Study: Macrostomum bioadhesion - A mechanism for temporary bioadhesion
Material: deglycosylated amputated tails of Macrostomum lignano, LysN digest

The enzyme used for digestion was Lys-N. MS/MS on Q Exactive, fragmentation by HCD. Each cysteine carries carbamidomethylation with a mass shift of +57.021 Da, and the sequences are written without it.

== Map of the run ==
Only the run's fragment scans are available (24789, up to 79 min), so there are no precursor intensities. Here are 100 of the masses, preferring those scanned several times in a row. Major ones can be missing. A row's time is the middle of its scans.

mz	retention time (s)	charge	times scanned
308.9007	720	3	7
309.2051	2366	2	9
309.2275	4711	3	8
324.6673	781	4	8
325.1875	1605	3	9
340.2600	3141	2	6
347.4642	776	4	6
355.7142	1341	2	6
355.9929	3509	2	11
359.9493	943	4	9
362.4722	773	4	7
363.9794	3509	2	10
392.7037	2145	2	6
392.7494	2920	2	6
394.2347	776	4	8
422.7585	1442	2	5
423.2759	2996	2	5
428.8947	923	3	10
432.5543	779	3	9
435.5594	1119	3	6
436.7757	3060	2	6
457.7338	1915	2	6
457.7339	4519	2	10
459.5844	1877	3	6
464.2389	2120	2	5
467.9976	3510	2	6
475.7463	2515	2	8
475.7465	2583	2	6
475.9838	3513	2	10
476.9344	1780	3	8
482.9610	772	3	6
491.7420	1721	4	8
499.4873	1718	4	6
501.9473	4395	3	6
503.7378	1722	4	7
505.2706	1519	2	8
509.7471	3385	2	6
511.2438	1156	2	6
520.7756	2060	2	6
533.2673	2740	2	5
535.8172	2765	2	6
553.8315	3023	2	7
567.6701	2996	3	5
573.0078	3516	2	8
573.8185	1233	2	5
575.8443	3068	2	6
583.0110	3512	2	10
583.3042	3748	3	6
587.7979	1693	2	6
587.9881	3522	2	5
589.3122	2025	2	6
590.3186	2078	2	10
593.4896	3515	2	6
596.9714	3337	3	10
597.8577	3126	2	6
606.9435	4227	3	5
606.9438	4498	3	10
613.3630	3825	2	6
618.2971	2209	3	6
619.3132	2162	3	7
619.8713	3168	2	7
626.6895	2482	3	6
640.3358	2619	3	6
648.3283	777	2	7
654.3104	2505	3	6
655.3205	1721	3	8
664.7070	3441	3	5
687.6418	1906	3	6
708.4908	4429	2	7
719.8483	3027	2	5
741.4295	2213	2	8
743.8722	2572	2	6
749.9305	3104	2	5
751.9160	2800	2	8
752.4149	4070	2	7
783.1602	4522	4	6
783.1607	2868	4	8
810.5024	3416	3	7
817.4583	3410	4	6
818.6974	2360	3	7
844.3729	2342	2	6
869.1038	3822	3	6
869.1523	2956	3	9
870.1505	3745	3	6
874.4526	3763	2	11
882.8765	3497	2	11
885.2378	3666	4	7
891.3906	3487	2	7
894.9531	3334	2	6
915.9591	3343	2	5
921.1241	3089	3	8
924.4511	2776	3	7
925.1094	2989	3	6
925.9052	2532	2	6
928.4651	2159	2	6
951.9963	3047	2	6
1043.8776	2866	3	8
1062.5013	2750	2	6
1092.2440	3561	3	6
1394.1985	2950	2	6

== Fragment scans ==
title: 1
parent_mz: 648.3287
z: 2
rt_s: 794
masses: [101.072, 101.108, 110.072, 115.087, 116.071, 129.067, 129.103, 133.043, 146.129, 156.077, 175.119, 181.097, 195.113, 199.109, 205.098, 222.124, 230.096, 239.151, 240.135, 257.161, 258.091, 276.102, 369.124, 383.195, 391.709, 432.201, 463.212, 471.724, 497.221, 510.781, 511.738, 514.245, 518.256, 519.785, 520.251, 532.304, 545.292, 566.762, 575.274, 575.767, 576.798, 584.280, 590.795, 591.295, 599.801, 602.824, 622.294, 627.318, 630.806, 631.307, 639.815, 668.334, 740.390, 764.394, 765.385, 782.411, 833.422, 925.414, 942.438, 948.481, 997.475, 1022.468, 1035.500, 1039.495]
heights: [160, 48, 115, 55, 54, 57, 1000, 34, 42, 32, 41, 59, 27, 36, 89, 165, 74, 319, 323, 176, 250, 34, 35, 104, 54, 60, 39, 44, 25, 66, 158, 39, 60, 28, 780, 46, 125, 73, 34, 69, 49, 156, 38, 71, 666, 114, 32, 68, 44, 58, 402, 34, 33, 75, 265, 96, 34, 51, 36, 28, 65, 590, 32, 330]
ID: KQPCPPRRCP
ID confidence: 99%
Alternatives: nothing close
From: VWFA domain-containing protein (A0A1I8JFZ9)
Peak annotations: {"y1": 116.071, "y2": 276.102, "y3": 432.201, "y6": 782.411, "y6++": 391.709, "y7": 942.438, "y7++": 471.724, "y8": 1039.495, "y8++": 520.251, "y9++": 584.280, "b2": 257.161, "b4": 514.245, "b8++": 510.781, "b9++": 590.795, "y2-H2O": 258.091, "y5-NH3": 668.334, "y6-NH3": 765.385, "y6-NH3++": 383.195, "y7-NH3": 925.414, "y7-NH3++": 463.212, "y8-NH3": 1022.468, "y8-NH3++": 511.738, "y9-NH3++": 575.767, "b2-H2O": 239.151, "b2-NH3": 240.135, "b4-NH3": 497.221, "a1": 101.108, "parent-NH3++": 639.815, "PP internal": 195.113, "imm Q": 101.072, "imm C(cam)": 133.043}

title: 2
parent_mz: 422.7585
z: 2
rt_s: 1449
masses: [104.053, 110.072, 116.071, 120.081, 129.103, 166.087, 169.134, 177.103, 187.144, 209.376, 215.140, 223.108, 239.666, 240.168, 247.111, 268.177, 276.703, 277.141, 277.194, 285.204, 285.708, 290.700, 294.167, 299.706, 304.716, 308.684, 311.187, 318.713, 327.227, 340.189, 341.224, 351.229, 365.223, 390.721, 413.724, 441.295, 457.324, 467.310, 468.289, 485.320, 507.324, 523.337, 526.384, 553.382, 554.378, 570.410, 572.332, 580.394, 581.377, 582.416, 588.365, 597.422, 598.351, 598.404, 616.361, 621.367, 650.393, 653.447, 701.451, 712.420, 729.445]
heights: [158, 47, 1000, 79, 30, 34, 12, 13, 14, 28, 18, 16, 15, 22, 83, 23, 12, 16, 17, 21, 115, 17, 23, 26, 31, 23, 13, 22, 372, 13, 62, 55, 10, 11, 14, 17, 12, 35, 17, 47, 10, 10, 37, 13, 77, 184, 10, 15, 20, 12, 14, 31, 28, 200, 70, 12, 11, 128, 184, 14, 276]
ID: KRVTIMP
ID confidence: 99%
Alternatives: nothing close
From: Histone H3 (BOX15_Mlig007297g1, A0A267ER72)
Peak annotations: {"y1": 116.071, "y2": 247.111, "b2": 285.204, "b4": 485.320, "b5": 598.404, "b5++": 299.706, "b6": 729.445, "b6++": 365.223, "b2-NH3": 268.177, "b4-H2O": 467.310, "b4-NH3": 468.289, "b5-H2O": 580.394, "b5-NH3": 581.377, "b5-H2O++": 290.700, "b6-NH3": 712.420, "a4": 457.324, "a5": 570.410, "a6": 701.451, "TI-CO internal": 187.144, "TI internal": 215.140, "imm M": 104.053}

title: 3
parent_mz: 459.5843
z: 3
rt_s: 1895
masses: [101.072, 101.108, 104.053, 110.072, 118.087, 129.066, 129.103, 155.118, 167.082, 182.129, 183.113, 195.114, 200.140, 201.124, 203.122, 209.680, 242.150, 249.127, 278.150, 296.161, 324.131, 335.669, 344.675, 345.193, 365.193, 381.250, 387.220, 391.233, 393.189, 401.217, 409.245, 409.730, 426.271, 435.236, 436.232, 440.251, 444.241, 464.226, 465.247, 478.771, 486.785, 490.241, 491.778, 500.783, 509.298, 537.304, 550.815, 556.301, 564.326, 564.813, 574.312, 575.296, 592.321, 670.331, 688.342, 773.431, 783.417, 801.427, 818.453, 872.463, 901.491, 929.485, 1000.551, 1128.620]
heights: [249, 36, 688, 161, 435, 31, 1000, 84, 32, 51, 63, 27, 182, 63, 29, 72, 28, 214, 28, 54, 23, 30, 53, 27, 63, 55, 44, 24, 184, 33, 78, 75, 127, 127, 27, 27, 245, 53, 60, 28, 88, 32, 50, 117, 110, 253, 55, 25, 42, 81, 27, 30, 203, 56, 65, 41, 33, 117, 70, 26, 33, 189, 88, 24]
ID: KAPSAHPPTLQMV
ID confidence: 99%
Alternatives: nothing close
From: H15 domain-containing protein (BOX15_Mlig032874g2, A0A267F665)
Peak annotations: {"y1": 118.087, "y2": 249.127, "b2": 200.140, "b6": 592.321, "b7++": 345.193, "b9++": 444.241, "b10": 1000.551, "b10++": 500.783, "b11": 1128.620, "b11++": 564.813, "b2-H2O": 182.129, "b2-NH3": 183.113, "b6-H2O": 574.312, "b6-NH3": 575.296, "b9-H2O++": 435.236, "b10-H2O++": 491.778, "b11-NH3++": 556.301, "a1": 101.108, "a6": 564.326, "PP internal": 195.114, "LQ internal": 242.150, "PPT-H2O internal": 278.150, "PPT internal": 296.161, "PSAH internal": 393.189, "PPTL internal": 409.245, "PTLQ internal": 440.251, "PSAHP internal": 490.241, "PPTLQ internal": 537.304, "imm Q": 101.072, "imm M": 104.053, "imm H": 110.072}

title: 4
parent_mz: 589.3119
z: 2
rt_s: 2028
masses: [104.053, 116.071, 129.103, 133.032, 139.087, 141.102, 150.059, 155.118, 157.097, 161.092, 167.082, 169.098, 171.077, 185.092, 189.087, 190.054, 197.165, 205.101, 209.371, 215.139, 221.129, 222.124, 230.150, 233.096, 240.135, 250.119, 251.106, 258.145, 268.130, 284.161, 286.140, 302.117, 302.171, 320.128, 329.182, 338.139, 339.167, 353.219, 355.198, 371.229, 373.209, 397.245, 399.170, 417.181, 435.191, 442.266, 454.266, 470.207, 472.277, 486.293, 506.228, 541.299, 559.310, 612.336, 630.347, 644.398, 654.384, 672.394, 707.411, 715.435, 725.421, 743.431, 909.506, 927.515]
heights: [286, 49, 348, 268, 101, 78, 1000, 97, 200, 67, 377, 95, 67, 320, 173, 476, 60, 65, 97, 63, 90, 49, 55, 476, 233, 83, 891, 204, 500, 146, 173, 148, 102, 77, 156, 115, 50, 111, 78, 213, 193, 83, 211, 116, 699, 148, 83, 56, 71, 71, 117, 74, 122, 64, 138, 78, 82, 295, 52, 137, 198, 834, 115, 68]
ID: KEITSLAPSTM
ID confidence: 99%
Alternatives: nothing close
From: Actin (BOX15_Mlig032221g1, A0A267GD08)
Peak annotations: {"y1": 150.059, "y2": 251.106, "y3": 338.139, "y4": 435.191, "y5": 506.228, "b2": 258.145, "b3": 371.229, "b4": 472.277, "b5": 559.310, "b6": 672.394, "b7": 743.431, "b9": 927.515, "y2-H2O": 233.096, "y3-H2O": 320.128, "y4-H2O": 417.181, "b2-H2O": 240.135, "b3-H2O": 353.219, "b4-H2O": 454.266, "b5-H2O": 541.299, "b6-H2O": 654.384, "b7-H2O": 725.421, "b9-H2O": 909.506, "a2": 230.150, "a6": 644.398, "a7": 715.435, "AP-CO internal": 141.102, "PS-CO internal": 157.097, "TS-CO internal": 161.092, "PS-H2O internal": 167.082, "AP internal": 169.098, "TS-H2O internal": 171.077, "PS internal": 185.092, "TS internal": 189.087, "IT internal": 215.139, "PST-H2O internal": 268.130, "ITS-H2O internal": 284.161, "PST internal": 286.140, "ITS internal": 302.171, "TSLA internal": 373.209, "imm M": 104.053}

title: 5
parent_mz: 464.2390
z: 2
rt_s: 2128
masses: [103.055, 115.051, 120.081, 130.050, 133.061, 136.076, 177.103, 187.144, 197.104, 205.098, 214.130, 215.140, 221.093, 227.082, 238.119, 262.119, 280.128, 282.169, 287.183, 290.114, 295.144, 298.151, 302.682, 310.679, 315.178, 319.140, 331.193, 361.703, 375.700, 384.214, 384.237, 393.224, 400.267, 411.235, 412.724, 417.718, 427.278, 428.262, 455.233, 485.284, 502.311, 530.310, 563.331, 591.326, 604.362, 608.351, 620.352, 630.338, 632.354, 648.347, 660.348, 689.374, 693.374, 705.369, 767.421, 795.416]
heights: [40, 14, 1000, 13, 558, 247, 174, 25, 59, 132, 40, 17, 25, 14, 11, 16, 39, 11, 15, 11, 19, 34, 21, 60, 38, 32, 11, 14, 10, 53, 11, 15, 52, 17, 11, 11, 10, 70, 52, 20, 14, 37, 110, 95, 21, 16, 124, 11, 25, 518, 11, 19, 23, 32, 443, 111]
ID: GRTLYGFGG
ID confidence: 99%
Alternatives: nothing close
From: Histone H4 (A0A1I8JLE2)
Peak annotations: {"y2": 133.061, "y3": 280.128, "b2": 214.130, "b3": 315.178, "b4": 428.262, "b5": 591.326, "b6": 648.347, "b7": 795.416, "y2-H2O": 115.051, "y3-H2O": 262.119, "y4-H2O": 319.140, "b2-NH3": 197.104, "b3-NH3": 298.151, "b4-NH3": 411.235, "b6-H2O": 630.338, "b8-H2O++": 417.718, "a3": 287.183, "a4": 400.267, "a5": 563.331, "a6": 620.352, "a7": 767.421, "parent-H2O++": 455.233, "GF-CO internal": 177.103, "TL-CO internal": 187.144, "GF internal": 205.098, "TL internal": 215.140, "YG internal": 221.093, "imm F": 120.081, "imm Y": 136.076}

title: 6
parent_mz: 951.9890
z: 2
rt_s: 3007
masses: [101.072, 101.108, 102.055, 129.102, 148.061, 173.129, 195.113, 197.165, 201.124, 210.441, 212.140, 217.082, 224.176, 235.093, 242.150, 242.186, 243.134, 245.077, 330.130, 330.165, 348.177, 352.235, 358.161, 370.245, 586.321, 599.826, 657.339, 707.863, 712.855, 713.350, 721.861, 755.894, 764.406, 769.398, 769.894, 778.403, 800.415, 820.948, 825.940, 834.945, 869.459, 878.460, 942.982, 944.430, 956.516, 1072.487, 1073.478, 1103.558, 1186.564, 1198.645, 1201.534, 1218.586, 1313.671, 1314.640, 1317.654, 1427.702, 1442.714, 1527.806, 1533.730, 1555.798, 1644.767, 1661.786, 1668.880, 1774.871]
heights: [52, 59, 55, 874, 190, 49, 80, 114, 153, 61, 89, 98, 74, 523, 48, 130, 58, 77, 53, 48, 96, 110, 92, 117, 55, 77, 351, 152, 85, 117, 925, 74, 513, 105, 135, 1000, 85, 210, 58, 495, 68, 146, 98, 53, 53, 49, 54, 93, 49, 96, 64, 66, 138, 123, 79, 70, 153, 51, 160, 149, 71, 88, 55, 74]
ID: KLQSEVDRLEDELLSE
ID confidence: 99%
Alternatives: nothing close
From: Tropomyosin (BOX15_Mlig001499g1, A0A267FWC7)
Peak annotations: {"y1": 148.061, "y2": 235.093, "y3": 348.177, "y9": 1103.558, "y10": 1218.586, "y11": 1317.654, "y13": 1533.730, "y14": 1661.786, "y15": 1774.871, "b2": 242.186, "b3": 370.245, "b5": 586.321, "b7": 800.415, "b8": 956.516, "b10": 1198.645, "b10++": 599.826, "b11": 1313.671, "b11++": 657.339, "b12": 1442.714, "b12++": 721.861, "b13": 1555.798, "b13++": 778.403, "b14": 1668.880, "b14++": 834.945, "b15++": 878.460, "y2-H2O": 217.082, "y3-H2O": 330.165, "y14-NH3": 1644.767, "b2-H2O": 224.176, "b3-H2O": 352.235, "b12-H2O++": 712.855, "b12-NH3++": 713.350, "b13-H2O++": 769.398, "b13-NH3++": 769.894, "b14-H2O++": 825.940, "b15-H2O++": 869.459, "a1": 101.108, "a13": 1527.806, "parent-H2O++": 942.982, "LS-CO internal": 173.129, "LS internal": 201.124, "LQ internal": 242.150, "LE internal": 243.134, "ED internal": 245.077, "LED internal": 358.161, "imm Q": 101.072, "imm E": 102.055}

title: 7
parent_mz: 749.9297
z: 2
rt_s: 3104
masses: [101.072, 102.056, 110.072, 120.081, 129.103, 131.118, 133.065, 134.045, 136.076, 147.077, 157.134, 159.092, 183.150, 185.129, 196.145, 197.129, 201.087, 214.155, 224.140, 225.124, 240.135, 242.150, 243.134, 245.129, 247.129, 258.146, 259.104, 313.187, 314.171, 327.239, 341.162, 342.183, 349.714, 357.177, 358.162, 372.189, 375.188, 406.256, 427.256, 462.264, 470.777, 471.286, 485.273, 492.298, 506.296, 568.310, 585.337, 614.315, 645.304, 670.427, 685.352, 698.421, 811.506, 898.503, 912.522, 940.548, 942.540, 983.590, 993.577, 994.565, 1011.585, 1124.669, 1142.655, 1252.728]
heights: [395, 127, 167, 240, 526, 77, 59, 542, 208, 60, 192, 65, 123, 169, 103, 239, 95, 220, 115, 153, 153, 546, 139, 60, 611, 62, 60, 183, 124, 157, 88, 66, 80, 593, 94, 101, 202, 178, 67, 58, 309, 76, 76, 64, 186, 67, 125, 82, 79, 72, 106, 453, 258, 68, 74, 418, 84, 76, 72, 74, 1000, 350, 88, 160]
ID: KVVSGNILEAIQLD
ID confidence: 99%
Alternatives: nothing close
From: Paramyosin (A0A1I8JI03)
Peak annotations: {"y1": 134.045, "y2": 247.129, "y3": 375.188, "b3": 327.239, "b6": 585.337, "b7": 698.421, "b7++": 349.714, "b8": 811.506, "b8++": 406.256, "b9": 940.548, "b9++": 470.777, "b10": 1011.585, "b10++": 506.296, "b11": 1124.669, "b12": 1252.728, "y3-H2O": 357.177, "y3-NH3": 358.162, "b6-NH3": 568.310, "b9-NH3++": 462.264, "b10-H2O": 993.577, "b10-NH3": 994.565, "a7": 670.427, "a10": 983.590, "AI-CO internal": 157.134, "AI internal": 185.129, "EA internal": 201.087, "IQ-CO internal": 214.155, "LE-H2O internal": 225.124, "IQ internal": 242.150, "LE internal": 243.134, "SGN internal": 259.104, "AIQ internal": 313.187, "LEA internal": 314.171, "SGNI internal": 372.189, "ILEA internal": 427.256, "imm Q": 101.072, "imm E": 102.056}

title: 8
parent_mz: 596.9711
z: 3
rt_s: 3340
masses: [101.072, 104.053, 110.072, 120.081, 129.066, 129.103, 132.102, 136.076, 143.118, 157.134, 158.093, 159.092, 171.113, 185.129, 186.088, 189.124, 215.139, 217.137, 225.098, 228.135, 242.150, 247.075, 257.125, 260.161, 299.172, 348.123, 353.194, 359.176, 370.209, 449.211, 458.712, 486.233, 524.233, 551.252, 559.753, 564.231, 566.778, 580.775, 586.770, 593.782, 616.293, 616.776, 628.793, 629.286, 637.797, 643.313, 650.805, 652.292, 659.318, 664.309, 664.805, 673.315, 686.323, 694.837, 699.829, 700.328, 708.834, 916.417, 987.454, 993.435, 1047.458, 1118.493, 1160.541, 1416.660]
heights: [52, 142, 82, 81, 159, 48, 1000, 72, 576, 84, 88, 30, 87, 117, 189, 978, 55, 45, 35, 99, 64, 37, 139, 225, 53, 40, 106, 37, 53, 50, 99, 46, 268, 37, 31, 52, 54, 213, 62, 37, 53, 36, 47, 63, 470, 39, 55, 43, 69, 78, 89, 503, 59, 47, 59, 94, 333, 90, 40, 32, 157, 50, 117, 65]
ID: KSHPSYTDMINAAIAGL
ID confidence: 99%
Alternatives: nothing close
From: H15 domain-containing protein (A0A1I8IAY8)
Peak annotations: {"y1": 132.102, "y2": 189.124, "y3": 260.161, "b3": 353.194, "b8": 916.417, "b8++": 458.712, "b9": 1047.458, "b9++": 524.233, "b10": 1160.541, "b10++": 580.775, "b11++": 637.797, "b12++": 673.315, "b13": 1416.660, "b13++": 708.834, "y2-H2O": 171.113, "y3-H2O": 242.150, "b11-H2O++": 628.793, "b11-NH3++": 629.286, "b12-H2O++": 664.309, "b12-NH3++": 664.805, "b13-H2O++": 699.829, "AG-CO internal": 101.072, "AG internal": 129.066, "AI-CO internal": 157.134, "NA-CO internal": 158.093, "AI internal": 185.129, "NA internal": 186.088, "SH internal": 225.098, "IN internal": 228.135, "DM internal": 247.075, "NAA internal": 257.125, "INA internal": 299.172, "TDM internal": 348.123, "MIN internal": 359.176, "INAA internal": 370.209, "PSYTD internal": 564.231, "imm M": 104.053, "imm H": 110.072, "imm Y": 136.076, "b13-H2O++ M+1": 700.328}

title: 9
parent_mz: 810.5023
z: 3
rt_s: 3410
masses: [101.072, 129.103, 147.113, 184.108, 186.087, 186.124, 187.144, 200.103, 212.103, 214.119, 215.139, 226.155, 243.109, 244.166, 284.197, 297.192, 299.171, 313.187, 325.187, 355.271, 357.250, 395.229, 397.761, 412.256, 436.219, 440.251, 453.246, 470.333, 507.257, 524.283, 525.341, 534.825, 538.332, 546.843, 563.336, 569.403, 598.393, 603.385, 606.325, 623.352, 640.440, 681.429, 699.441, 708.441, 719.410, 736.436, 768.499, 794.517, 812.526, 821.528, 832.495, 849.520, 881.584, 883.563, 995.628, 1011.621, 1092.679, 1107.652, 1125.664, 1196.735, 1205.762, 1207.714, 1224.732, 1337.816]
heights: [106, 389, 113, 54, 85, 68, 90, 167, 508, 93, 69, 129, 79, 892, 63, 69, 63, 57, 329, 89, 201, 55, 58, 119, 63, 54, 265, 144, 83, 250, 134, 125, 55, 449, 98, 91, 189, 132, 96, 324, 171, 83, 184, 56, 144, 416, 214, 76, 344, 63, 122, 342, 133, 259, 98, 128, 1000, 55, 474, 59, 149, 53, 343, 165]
ID: KLLSGVTIAQGGVLPNIQAVLLPK
ID confidence: 99%
Alternatives: nothing close
From: Histone H2A (BOX15_Mlig006486g1, A0A267EPL1)
Peak annotations: {"y1": 147.113, "y2": 244.166, "y3": 357.250, "y4": 470.333, "y5": 569.403, "y6": 640.440, "y7": 768.499, "y8": 881.584, "y9": 995.628, "y10": 1092.679, "y10++": 546.843, "y11": 1205.762, "y11++": 603.385, "y13++": 681.429, "b3": 355.271, "b6": 598.393, "b7": 699.441, "b8": 812.526, "b9": 883.563, "b10": 1011.621, "b11++": 534.825, "b12": 1125.664, "b12++": 563.336, "b13": 1224.732, "b14": 1337.816, "y1-H2O": 129.103, "y2-H2O": 226.155, "y10-NH3++": 538.332, "b8-H2O": 794.517, "b8-H2O++": 397.761, "b12-H2O": 1107.652, "b13-NH3": 1207.714, "a13": 1196.735, "PN-CO internal": 184.108, "QG internal": 186.087, "TI-CO internal": 187.144, "AQ internal": 200.103, "PN internal": 212.103, "GGV internal": 214.119, "TI internal": 215.139, "QGG internal": 243.109, "AVL internal": 284.197, "QAV internal": 299.171, "IAQ internal": 313.187, "LPN internal": 325.187, "IQAV internal": 412.256, "PNIQ internal": 453.246, "PNIQA internal": 524.283, "PNIQAV internal": 623.352, "imm Q": 101.072}

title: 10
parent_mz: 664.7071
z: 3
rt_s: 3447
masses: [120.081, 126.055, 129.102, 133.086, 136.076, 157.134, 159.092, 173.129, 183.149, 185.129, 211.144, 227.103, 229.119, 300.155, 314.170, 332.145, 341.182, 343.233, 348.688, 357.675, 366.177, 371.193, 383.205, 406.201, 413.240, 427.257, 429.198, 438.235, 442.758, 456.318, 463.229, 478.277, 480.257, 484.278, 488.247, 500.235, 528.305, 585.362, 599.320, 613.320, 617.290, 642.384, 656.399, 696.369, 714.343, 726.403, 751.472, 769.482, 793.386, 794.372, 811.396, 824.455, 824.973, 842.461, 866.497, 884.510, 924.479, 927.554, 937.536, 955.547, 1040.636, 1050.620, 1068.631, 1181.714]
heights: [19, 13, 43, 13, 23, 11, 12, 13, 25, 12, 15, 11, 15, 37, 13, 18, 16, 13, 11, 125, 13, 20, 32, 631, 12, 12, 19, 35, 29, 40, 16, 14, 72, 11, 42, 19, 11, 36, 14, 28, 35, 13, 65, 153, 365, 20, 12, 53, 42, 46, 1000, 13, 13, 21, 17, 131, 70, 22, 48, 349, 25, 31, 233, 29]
ID: KTLIEALDAIIPPERPTD
ID confidence: 99%
Alternatives: nothing close
From: Elongation factor 1-alpha (A0A1I8GGZ6)
Peak annotations: {"y3": 332.145, "y4": 488.247, "y5": 617.290, "y6": 714.343, "y6++": 357.675, "y7": 811.396, "y7++": 406.201, "y8": 924.479, "b3": 343.233, "b4": 456.318, "b5": 585.362, "b6": 656.399, "b7": 769.482, "b8": 884.510, "b8++": 442.758, "b9": 955.547, "b9++": 478.277, "b10": 1068.631, "b11": 1181.714, "y7-H2O": 793.386, "y7-NH3": 794.372, "b7-H2O": 751.472, "b8-H2O": 866.497, "b9-H2O": 937.536, "b10-H2O": 1050.620, "a9": 927.554, "a10": 1040.636, "AL-CO internal": 157.134, "IP-CO internal": 183.149, "AL internal": 185.129, "IP internal": 211.144, "PE internal": 227.103, "LD internal": 229.119, "ALD internal": 300.155, "IEA internal": 314.170, "ALDA internal": 371.193, "PER internal": 383.205, "LDAI internal": 413.240, "LIEA internal": 427.257, "EALD internal": 429.198, "PPER internal": 480.257}

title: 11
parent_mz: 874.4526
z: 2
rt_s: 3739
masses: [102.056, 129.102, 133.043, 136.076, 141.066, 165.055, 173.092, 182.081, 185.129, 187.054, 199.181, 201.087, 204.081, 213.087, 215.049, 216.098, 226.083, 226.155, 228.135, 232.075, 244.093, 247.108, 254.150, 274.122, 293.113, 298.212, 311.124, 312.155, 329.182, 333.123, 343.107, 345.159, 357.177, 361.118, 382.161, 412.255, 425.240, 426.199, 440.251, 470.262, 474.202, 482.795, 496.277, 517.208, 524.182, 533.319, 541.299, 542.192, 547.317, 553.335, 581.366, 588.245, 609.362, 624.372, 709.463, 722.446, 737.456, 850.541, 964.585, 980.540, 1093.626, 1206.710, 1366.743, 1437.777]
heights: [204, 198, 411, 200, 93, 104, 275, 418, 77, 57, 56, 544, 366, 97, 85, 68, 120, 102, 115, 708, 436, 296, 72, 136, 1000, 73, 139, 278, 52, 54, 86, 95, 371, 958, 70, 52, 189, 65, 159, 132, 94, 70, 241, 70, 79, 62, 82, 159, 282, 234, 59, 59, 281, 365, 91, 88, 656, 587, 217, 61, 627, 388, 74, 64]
ID: KPDVLALINEICAEY
ID confidence: 99%
Alternatives: nothing close
From: Dynein light chain (BOX15_Mlig021901g2, A0A267GS77)
Peak annotations: {"y1": 182.081, "y2": 311.124, "y3": 382.161, "y4": 542.192, "b2": 226.155, "b4": 440.251, "b5": 553.335, "b6": 624.372, "b7": 737.456, "b8": 850.541, "b9": 964.585, "b9++": 482.795, "b10": 1093.626, "b10++": 547.317, "b11": 1206.710, "b12": 1366.743, "b13": 1437.777, "y2-H2O": 293.113, "y4-H2O": 524.182, "a4": 412.255, "a7": 709.463, "AE-CO internal": 173.092, "LA internal": 185.129, "AE internal": 201.087, "CA-CO internal": 204.081, "PD internal": 213.087, "NE-CO internal": 216.098, "NE-H2O internal": 226.083, "IN internal": 228.135, "CA internal": 232.075, "NE internal": 244.093, "IC internal": 274.122, "LAL internal": 298.212, "PDV internal": 312.155, "CAE-H2O internal": 343.107, "ICA internal": 345.159, "INE internal": 357.177, "CAE internal": 361.118, "PDVL internal": 425.240, "LINE internal": 470.262, "EICA internal": 474.202, "PDVLA internal": 496.277, "NEIC internal": 517.208, "PDVLAL internal": 609.362, "imm E": 102.056, "imm C(cam)": 133.043, "imm Y": 136.076}

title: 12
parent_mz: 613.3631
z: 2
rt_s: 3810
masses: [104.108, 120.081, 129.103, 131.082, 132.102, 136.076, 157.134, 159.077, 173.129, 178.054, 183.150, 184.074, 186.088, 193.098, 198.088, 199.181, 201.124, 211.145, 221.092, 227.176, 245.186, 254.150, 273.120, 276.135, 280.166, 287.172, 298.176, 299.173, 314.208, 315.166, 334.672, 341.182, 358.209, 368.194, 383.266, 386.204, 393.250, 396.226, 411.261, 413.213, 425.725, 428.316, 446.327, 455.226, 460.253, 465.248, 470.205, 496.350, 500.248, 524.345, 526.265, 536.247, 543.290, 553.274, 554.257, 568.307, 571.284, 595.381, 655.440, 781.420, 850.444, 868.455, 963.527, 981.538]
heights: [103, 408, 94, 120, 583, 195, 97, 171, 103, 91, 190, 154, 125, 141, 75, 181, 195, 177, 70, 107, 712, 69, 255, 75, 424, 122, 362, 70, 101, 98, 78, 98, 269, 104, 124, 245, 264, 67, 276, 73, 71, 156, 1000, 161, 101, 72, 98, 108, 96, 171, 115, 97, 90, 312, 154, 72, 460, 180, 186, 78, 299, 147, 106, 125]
ID: ASGGIGQPLSLLL
ID confidence: 99%
Alternatives: nothing close
From: Malate dehydrogenase (BOX15_Mlig032304g3, A0A267H613)
Peak annotations: {"y1": 132.102, "y2": 245.186, "y6": 655.440, "b2": 159.077, "b4": 273.120, "b5": 386.204, "b7": 571.284, "b9": 781.420, "b10": 868.455, "b11": 981.538, "y2-H2O": 227.176, "b3-H2O": 198.088, "b5-H2O": 368.194, "b7-H2O": 553.274, "b7-NH3": 554.257, "b10-H2O": 850.444, "b11-H2O": 963.527, "a2": 131.082, "a5": 358.209, "a7": 543.290, "PLS-H2O internal": 280.166, "PLS internal": 298.176, "IGQ internal": 299.173, "LSL internal": 314.208, "SGGI internal": 315.166, "IGQP internal": 396.226, "PLSL internal": 411.261, "PLSLL internal": 524.345}

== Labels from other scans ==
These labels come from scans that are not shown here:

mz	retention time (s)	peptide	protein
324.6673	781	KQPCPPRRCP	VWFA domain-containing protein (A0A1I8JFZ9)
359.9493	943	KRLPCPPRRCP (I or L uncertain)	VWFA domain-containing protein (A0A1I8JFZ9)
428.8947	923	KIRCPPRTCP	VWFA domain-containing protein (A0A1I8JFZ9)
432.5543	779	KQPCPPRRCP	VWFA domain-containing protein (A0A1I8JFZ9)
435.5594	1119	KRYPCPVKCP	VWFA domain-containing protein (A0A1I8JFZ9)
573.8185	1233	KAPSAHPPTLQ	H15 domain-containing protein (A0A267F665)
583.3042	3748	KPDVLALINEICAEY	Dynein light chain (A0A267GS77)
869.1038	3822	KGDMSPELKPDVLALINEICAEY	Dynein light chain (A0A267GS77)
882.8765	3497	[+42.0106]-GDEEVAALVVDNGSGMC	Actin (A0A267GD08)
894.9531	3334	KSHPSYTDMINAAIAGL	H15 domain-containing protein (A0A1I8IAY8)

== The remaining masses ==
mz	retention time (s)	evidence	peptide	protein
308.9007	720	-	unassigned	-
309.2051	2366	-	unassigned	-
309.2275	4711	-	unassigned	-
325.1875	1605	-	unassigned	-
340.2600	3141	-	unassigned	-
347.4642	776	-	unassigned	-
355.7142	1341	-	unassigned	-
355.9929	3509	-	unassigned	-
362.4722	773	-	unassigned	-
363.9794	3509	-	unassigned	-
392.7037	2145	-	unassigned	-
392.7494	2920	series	likely a PEG-type polymer or detergent, in a series with steps of C2H4O	-
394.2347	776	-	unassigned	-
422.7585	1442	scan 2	KRVTIMP	Histone H3 (A0A267ER72)
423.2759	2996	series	likely a PEG-type polymer or detergent, in a series with steps of C2H4O	-
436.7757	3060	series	likely a PEG-type polymer or detergent, in a series with steps of C2H4O	-
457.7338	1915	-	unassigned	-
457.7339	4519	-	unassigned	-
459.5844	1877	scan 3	KAPSAHPPTLQMV	H15 domain-containing protein (A0A267F665)
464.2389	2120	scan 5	GRTLYGFGG	Histone H4 (A0A1I8JLE2)
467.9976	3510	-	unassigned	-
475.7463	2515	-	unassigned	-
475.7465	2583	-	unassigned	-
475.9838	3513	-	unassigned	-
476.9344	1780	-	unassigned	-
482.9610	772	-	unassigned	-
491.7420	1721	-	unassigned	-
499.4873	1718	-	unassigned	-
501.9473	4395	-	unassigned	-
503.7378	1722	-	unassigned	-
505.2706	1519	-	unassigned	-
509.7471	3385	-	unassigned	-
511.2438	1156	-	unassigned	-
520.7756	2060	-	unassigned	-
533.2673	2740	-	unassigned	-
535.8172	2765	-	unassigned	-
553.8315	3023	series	likely a PEG-type polymer or detergent, in a series with steps of C2H4O	-
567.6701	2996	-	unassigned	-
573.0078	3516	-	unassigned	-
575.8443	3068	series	likely a PEG-type polymer or detergent, in a series with steps of C2H4O	-
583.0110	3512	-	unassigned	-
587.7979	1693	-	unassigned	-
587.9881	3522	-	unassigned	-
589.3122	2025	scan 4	KEITSLAPSTM	Actin (A0A267GD08)
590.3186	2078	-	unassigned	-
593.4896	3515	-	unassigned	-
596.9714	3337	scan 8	KSHPSYTDMINAAIAGL	H15 domain-containing protein (A0A1I8IAY8)
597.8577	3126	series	likely a PEG-type polymer or detergent, in a series with steps of C2H4O	-
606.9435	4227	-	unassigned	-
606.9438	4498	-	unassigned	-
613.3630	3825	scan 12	ASGGIGQPLSLLL	Malate dehydrogenase (A0A267H613)
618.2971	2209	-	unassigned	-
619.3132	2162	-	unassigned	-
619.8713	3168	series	likely a PEG-type polymer or detergent, in a series with steps of C2H4O	-
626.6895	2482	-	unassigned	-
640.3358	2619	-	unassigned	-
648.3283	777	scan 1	KQPCPPRRCP	VWFA domain-containing protein (A0A1I8JFZ9)
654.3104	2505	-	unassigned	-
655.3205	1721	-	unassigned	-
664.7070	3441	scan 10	KTLIEALDAIIPPERPTD	Elongation factor 1-alpha (A0A1I8GGZ6)
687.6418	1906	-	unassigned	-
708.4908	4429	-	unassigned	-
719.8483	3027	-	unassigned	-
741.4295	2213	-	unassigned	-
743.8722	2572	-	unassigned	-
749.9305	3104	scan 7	KVVSGNILEAIQLD	Paramyosin (A0A1I8JI03)
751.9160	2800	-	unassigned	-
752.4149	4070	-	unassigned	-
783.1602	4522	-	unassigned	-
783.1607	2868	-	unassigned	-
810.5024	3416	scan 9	KLLSGVTIAQGGVLPNIQAVLLPK	Histone H2A (A0A267EPL1)
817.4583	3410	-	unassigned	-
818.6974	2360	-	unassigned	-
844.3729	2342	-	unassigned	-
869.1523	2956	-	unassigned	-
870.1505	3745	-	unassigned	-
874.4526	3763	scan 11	KPDVLALINEICAEY	Dynein light chain (A0A267GS77)
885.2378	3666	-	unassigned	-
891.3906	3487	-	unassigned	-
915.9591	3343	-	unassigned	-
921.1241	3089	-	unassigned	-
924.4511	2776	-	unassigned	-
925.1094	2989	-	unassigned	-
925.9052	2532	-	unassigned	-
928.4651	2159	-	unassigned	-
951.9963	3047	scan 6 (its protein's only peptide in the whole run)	KLQSEVDRLEDELLSE	Tropomyosin (A0A267FWC7) (rests on one peptide)
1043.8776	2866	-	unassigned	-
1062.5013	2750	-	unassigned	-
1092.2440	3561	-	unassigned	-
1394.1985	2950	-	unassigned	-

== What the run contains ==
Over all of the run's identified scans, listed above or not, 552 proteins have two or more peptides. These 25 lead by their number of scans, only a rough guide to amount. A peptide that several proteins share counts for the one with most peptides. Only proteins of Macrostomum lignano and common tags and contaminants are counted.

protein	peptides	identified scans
Paramyosin (A0A1I8JI03)	171	394
Myosin heavy chain (BOX15_Mlig030327g1, A0A267EE99)	117	249
Histone H2A (BOX15_Mlig006486g1, A0A267EPL1)	68	204
Actin (BOX15_Mlig032221g1, A0A267GD08)	58	178
VWFA domain-containing protein (A0A1I8JFZ9)	46	141
Tubulin beta chain (A0A1I8FZR8)	48	122
Histone H4 (A0A1I8JLE2)	39	118
Dynein light chain (BOX15_Mlig021901g2, A0A267GS77)	39	112
SH3 domain-containing protein (BOX15_Mlig018154g1, A0A267GU25)	61	108
Protein disulfide-isomerase (A0A1I8HRX2)	42	107
Histone H3 (BOX15_Mlig007297g1, A0A267ER72)	37	106
Uncharacterized protein (BOX15_Mlig010720g2, A0A267EM05)	47	103
BiP (A0A1I8H5I1)	45	100
Tubulin alpha chain (BOX15_Mlig013123g1, A0A267HAR4)	48	96
Rootletin (BOX15_Mlig001435g3, A0A267F2Q1)	51	92
Tropomyosin (A0A1I8HY95)	37	85
Elongation factor 1-alpha (A0A1I8GGZ6)	37	82
H15 domain-containing protein (BOX15_Mlig032874g2, A0A267F665)	23	81
Calreticulin (BOX15_Mlig004264g3, A0A267FN87)	31	76
Histone H2B (A0A1I8IDS8)	29	75
peptidylprolyl isomerase (A0A1I8I3L9)	31	73
Paramyosin (A0A1I8I3Y4)	42	67
EF-hand domain-containing protein (BOX15_Mlig029894g3, A0A267GMP6)	31	66
Histidine kinase/HSP90-like ATPase domain-containing protein (BOX15_Mlig026879g3, A0A267DA48)	41	64
VWFA domain-containing protein (BOX15_Mlig028212g1, A0A267GD50)	28	60